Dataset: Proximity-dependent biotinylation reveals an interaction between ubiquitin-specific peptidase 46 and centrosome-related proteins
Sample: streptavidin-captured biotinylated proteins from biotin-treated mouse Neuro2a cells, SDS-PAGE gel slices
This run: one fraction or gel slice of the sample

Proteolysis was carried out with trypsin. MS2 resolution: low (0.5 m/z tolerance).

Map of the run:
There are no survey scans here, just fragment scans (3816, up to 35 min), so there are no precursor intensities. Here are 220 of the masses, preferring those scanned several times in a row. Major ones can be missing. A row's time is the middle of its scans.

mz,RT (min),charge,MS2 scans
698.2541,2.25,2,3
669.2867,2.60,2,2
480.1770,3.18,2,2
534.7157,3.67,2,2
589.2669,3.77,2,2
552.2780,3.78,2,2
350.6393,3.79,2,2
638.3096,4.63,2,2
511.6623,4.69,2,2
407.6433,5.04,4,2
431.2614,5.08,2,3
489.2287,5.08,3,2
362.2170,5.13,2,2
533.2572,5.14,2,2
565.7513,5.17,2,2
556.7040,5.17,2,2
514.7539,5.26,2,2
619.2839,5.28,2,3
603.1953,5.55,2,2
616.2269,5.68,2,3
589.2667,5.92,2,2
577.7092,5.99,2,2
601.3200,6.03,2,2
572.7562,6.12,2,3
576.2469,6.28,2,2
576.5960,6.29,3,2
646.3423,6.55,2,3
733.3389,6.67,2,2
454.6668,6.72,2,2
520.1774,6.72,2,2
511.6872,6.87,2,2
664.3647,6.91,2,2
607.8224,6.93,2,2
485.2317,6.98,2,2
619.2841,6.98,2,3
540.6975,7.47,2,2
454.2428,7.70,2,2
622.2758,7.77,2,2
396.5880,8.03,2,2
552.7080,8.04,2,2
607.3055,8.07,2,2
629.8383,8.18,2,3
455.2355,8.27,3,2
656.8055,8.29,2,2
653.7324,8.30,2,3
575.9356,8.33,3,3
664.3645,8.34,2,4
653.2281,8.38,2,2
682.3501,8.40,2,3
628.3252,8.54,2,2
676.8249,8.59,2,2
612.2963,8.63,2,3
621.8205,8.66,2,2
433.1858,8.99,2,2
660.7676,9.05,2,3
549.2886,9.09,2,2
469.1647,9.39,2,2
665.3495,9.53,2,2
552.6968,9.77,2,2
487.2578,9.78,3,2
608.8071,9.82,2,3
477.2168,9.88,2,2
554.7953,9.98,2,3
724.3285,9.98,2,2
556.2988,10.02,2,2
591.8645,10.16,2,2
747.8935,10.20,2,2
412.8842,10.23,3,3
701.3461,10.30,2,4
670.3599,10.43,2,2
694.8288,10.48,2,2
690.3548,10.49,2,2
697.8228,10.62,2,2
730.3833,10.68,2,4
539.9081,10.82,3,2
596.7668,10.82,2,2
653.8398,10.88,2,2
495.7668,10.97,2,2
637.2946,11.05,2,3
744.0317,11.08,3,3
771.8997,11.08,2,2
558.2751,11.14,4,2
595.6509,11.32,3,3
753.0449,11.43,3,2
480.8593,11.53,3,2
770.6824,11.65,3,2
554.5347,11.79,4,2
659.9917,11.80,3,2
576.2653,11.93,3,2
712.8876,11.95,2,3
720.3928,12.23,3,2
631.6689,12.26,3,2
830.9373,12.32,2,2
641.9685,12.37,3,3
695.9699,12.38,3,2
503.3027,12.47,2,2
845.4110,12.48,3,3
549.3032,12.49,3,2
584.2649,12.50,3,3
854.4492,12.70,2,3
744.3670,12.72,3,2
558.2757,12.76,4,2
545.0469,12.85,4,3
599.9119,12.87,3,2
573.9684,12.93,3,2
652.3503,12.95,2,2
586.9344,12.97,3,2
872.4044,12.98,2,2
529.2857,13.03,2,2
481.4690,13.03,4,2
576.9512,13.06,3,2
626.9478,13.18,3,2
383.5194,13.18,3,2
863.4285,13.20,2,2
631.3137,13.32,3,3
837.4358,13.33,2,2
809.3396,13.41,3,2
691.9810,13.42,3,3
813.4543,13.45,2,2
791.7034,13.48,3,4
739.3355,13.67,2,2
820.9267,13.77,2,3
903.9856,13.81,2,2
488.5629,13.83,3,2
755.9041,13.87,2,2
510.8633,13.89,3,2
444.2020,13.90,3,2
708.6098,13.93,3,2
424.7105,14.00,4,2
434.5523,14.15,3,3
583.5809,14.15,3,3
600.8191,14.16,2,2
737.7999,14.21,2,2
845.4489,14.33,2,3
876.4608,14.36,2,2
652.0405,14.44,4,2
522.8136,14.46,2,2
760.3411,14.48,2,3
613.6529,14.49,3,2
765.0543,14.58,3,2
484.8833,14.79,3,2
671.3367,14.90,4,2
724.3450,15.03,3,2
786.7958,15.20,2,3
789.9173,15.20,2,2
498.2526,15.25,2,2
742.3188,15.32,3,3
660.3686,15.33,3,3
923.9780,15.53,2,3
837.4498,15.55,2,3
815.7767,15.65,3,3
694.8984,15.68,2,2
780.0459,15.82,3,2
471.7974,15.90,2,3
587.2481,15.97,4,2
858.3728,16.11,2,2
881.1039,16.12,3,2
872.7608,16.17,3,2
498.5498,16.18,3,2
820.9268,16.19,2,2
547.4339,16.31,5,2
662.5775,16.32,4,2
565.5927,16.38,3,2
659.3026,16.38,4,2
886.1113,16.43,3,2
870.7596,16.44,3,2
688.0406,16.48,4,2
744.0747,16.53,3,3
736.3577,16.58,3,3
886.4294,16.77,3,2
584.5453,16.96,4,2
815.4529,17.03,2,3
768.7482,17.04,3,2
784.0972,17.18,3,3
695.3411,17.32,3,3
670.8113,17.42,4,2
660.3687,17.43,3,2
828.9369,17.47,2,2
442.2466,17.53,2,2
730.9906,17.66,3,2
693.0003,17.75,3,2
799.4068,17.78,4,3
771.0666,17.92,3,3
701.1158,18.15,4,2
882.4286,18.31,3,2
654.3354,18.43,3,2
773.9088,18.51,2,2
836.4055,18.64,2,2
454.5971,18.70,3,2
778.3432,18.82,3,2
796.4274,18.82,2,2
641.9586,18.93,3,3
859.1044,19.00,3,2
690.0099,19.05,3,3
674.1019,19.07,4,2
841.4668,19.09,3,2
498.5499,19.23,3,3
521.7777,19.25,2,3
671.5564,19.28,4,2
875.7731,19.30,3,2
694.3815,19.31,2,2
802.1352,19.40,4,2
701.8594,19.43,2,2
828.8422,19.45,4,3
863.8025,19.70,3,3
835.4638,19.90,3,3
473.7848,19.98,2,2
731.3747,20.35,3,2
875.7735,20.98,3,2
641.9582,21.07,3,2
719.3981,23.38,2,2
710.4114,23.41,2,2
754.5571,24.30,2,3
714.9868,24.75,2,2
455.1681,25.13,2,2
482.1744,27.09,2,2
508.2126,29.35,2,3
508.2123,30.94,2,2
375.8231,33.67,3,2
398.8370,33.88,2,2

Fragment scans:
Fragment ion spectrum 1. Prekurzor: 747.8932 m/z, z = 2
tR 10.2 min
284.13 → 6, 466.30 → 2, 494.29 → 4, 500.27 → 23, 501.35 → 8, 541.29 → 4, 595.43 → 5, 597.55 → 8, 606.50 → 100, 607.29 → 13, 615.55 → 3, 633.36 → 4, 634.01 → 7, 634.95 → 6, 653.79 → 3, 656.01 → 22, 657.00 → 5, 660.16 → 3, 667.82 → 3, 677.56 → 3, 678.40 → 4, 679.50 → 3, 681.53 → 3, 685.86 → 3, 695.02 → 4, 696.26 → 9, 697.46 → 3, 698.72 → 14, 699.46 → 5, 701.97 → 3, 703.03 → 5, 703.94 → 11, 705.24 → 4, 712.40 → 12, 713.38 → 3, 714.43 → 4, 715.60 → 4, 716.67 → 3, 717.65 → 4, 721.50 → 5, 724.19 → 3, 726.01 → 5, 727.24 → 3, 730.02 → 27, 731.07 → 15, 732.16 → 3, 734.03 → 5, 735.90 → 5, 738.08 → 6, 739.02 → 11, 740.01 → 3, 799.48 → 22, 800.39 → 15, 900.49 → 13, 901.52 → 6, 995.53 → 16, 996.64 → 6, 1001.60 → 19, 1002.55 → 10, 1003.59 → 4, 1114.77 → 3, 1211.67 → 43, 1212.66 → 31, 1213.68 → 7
Likeliest peptide: SPVPITTPSDPIDR
How sure: almost certain, 99%
Protein: Acetyl-CoA carboxylase 2 (Acacb, E9Q4Z2)
Peak assignments:
- y4, 500.27
- y7, 799.48
- y8, 900.49
- y9, 1001.60
- y11, 1211.67
- y11(2+), 606.50
- y12(2+), 656.01
- b3, 284.13
- b5, 494.29
- b6, 595.43
- b10, 995.53
- b7-18, 678.40
- a5, 466.30
- precursor-18(2+), 739.02
- y7 isotope, 800.39
- y8 isotope, 901.52
- b10 isotope, 996.64
- y9 isotope, 1002.55
- y11 isotope, 1212.66

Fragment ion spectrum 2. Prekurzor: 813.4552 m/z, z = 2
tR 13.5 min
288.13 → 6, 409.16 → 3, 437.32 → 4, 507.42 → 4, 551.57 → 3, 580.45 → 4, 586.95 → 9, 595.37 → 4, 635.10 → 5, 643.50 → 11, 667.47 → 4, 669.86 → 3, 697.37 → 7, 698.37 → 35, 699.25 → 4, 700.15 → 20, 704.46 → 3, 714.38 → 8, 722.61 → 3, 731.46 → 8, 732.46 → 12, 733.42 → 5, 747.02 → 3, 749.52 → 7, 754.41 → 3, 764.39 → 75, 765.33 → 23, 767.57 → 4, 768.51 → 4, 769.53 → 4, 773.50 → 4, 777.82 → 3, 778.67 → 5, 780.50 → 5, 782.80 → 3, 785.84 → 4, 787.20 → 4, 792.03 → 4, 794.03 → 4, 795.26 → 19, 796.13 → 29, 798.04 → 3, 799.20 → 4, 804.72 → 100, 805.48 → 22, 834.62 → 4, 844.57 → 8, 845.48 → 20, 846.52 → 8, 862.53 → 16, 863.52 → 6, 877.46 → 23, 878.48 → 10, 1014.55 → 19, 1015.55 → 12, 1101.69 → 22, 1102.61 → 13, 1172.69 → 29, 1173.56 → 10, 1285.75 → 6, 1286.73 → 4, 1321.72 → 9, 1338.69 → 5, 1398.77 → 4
Likeliest peptide: QVLIASHLPSYELR
How sure: almost certain, 99%
Protein: Acetyl-CoA carboxylase 1 (Acaca, Q5SWU9) (or a close relative)
Peak assignments:
- y2, 288.13
- y4, 580.45
- y5, 667.47
- y6, 764.39
- y7, 877.46
- y8, 1014.55
- y9, 1101.69
- y10, 1172.69
- y10(2+), 586.95
- y11, 1285.75
- y11(2+), 643.50
- y12, 1398.77
- y12(2+), 700.15
- b8, 862.53
- b12, 1338.69
- b4-17, 437.32
- b5-18, 507.42
- b6-17, 595.37
- b7-18, 731.46
- b7-17, 732.46
- b8-18, 844.57
- b8-17, 845.48
- b12-17, 1321.72
- a8, 834.62
- precursor-18(2+), 804.72
- b7-17 isotope, 733.42
- y6 isotope, 765.33
- b8-17 isotope, 846.52
- b8 isotope, 863.52
- y7 isotope, 878.48
- y8 isotope, 1015.55
- y9 isotope, 1102.61
- y10 isotope, 1173.56
- y11 isotope, 1286.73

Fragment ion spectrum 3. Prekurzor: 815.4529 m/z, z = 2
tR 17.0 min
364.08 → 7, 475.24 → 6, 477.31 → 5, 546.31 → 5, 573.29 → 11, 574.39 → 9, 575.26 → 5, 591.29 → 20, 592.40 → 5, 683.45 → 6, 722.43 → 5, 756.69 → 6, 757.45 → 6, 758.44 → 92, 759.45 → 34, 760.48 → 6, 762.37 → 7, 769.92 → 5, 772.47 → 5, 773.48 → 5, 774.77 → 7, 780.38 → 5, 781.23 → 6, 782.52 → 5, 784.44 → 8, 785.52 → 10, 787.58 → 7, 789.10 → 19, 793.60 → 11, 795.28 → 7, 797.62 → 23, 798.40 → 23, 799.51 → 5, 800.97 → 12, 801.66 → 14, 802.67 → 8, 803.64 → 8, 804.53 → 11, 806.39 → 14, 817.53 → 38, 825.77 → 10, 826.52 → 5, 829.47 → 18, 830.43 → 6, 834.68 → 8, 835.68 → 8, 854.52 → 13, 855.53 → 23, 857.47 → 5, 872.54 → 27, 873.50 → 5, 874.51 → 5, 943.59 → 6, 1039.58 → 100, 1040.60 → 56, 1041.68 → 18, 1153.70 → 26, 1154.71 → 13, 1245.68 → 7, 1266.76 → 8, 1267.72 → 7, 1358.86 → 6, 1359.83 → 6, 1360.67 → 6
Likeliest peptide: TYVLNPLAPEFIPR
How sure: almost certain, 99%
Protein: Probable helicase with zinc finger domain (Helz, Q6DFV5)
Peak assignments:
- y6, 758.44
- y7, 829.47
- y9, 1039.58
- y10, 1153.70
- y11, 1266.76
- y12(2+), 683.45
- b3, 364.08
- b4, 477.31
- b5, 591.29
- b8, 872.54
- b11, 1245.68
- b12, 1358.86
- b5-18, 573.29
- b7-17, 784.44
- b8-18, 854.52
- b8-17, 855.53
- precursor-18(2+), 806.39
- b5 isotope, 592.40
- y6 isotope, 759.45
- y7 isotope, 830.43
- b8 isotope, 873.50
- y9 isotope, 1040.60
- y10 isotope, 1154.71
- y11 isotope, 1267.72
- b12 isotope, 1359.83

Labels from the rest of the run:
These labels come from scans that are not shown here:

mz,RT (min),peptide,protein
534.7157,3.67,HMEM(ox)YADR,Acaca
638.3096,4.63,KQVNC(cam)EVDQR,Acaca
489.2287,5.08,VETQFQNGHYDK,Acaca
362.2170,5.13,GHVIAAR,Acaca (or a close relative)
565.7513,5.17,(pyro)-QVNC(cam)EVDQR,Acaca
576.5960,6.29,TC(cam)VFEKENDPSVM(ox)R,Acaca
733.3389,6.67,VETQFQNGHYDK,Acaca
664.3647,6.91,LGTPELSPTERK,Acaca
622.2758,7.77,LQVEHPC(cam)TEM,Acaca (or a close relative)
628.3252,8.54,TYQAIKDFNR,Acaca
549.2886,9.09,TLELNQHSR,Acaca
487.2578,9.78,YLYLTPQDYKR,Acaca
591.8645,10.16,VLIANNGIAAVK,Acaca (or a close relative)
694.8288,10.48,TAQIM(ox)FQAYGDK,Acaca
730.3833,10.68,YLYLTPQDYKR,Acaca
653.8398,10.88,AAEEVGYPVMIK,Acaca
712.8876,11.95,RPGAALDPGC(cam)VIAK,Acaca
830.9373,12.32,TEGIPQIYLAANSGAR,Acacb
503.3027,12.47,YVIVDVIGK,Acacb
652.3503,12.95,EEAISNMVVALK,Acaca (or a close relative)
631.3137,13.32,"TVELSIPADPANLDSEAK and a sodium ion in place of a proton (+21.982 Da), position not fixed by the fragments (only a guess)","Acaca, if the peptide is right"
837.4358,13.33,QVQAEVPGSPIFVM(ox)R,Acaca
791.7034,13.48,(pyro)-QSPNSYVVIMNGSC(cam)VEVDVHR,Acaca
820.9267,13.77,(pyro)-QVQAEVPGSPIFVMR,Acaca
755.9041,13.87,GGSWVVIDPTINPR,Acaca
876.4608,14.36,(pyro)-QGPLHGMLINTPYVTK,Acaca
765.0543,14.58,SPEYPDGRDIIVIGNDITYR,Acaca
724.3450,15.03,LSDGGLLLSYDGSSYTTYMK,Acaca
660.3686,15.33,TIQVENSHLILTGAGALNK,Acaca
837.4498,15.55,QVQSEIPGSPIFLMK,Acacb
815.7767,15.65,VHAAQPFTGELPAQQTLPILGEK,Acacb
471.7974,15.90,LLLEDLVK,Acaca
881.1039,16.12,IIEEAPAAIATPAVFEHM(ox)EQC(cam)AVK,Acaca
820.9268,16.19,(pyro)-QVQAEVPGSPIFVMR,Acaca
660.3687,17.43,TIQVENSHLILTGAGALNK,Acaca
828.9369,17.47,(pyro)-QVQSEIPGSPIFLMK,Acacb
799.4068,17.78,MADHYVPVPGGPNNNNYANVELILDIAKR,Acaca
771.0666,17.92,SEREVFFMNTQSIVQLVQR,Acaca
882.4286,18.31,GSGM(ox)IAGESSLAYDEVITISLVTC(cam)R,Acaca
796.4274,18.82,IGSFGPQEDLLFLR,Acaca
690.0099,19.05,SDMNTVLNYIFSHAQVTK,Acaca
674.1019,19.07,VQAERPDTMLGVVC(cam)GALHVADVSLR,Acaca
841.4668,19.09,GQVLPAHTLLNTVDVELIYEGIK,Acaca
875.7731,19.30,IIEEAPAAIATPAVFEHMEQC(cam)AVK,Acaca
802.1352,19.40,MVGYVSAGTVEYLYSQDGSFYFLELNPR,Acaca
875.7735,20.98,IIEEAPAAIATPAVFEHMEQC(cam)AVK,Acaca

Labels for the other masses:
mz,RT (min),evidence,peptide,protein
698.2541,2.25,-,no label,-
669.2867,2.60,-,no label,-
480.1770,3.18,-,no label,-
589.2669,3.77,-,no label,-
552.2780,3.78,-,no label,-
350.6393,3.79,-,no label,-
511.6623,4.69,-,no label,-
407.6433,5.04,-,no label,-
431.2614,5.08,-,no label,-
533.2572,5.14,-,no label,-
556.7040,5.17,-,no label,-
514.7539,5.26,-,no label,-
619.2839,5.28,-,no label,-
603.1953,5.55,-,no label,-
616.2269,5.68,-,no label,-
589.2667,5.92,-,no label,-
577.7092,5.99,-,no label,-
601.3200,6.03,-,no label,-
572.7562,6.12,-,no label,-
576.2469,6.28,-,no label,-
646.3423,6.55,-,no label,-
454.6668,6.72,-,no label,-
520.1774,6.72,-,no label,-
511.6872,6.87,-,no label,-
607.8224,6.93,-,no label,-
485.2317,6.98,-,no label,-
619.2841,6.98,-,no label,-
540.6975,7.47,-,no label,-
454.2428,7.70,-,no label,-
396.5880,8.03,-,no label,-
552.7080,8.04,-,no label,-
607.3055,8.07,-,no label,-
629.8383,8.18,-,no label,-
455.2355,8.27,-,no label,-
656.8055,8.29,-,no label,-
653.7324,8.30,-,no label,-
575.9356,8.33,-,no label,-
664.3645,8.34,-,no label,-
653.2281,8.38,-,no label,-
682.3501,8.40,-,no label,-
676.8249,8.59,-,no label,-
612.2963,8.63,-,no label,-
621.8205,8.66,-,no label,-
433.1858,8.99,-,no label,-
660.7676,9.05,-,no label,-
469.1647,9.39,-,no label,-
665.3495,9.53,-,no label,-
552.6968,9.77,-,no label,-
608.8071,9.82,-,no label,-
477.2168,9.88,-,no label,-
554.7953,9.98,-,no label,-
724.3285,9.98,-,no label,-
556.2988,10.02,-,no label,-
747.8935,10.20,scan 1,SPVPITTPSDPIDR,Acacb
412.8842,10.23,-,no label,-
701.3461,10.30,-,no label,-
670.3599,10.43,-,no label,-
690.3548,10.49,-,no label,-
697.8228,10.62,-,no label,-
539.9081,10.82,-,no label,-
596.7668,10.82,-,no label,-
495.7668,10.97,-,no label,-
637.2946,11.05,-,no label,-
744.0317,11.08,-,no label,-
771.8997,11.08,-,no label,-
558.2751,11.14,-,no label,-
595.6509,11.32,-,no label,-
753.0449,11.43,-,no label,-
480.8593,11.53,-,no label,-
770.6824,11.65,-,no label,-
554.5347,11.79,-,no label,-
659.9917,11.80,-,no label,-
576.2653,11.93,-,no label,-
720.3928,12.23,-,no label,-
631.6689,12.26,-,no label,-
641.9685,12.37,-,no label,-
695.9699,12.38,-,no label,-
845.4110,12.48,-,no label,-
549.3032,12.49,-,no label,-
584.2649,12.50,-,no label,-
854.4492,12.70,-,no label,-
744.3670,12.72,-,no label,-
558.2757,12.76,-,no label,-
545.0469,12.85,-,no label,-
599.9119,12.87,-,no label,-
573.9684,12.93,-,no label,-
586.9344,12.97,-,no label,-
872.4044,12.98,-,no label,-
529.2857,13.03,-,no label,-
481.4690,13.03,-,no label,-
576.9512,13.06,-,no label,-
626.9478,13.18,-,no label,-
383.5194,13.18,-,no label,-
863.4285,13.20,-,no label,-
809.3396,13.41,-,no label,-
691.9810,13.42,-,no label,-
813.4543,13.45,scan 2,QVLIASHLPSYELR,Acaca (or a close relative)
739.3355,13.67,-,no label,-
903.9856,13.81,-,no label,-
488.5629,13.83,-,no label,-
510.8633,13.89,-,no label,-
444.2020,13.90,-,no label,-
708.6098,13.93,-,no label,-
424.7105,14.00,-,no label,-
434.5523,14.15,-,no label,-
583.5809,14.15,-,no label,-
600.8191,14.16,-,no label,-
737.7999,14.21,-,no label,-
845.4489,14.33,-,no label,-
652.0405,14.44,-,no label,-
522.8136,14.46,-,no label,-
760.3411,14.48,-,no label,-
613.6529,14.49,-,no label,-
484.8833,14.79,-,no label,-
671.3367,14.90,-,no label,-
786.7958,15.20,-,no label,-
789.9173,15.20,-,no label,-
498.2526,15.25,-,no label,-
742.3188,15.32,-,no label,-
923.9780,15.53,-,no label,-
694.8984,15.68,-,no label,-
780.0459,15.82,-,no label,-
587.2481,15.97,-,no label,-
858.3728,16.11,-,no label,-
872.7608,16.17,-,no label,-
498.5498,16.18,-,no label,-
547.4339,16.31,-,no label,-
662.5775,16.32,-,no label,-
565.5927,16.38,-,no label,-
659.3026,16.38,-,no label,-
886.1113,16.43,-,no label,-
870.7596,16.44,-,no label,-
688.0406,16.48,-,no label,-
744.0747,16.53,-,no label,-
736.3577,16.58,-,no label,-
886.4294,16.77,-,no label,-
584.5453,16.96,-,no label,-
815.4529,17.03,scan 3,TYVLNPLAPEFIPR,Helz
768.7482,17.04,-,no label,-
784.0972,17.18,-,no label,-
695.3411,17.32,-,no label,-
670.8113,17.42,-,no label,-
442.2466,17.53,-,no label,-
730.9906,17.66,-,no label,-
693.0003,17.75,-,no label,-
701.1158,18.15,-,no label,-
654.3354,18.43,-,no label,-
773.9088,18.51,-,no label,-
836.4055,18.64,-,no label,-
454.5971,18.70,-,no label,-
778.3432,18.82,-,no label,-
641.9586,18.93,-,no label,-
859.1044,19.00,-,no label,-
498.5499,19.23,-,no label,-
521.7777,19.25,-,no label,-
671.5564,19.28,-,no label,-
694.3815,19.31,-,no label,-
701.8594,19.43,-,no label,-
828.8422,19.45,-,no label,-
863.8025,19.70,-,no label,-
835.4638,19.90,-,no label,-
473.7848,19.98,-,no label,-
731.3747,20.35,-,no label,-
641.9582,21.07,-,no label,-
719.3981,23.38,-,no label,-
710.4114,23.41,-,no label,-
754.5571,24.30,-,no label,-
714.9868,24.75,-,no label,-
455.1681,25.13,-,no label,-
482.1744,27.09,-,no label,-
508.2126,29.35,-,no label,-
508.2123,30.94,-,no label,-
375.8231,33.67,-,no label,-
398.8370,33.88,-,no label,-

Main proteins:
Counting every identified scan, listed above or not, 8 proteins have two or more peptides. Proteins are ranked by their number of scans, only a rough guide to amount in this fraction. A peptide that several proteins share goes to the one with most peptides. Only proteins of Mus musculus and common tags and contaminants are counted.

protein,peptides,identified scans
"Acetyl-CoA carboxylase 1 (Acaca, Q5SWU9)",126,482
"Acetyl-CoA carboxylase 2 (Acacb, E9Q4Z2)",14,21
"Probable helicase with zinc finger domain (Helz, Q6DFV5)",5,7
"Trypsin (P00761, Sus scrofa), a common contaminant",2,7
"Keratin, type II cytoskeletal 1 (KRT1, P04264, Homo sapiens), a common contaminant",4,4
"Keratin, type I cytoskeletal 9 (KRT9, P35527, Homo sapiens), a common contaminant",2,2
"Keratin, type I cytoskeletal 10 (KRT10, P13645, Homo sapiens), a common contaminant",2,2
"Keratin, type II cytoskeletal 2 epidermal (KRT2, P35908, Homo sapiens), a common contaminant",2,2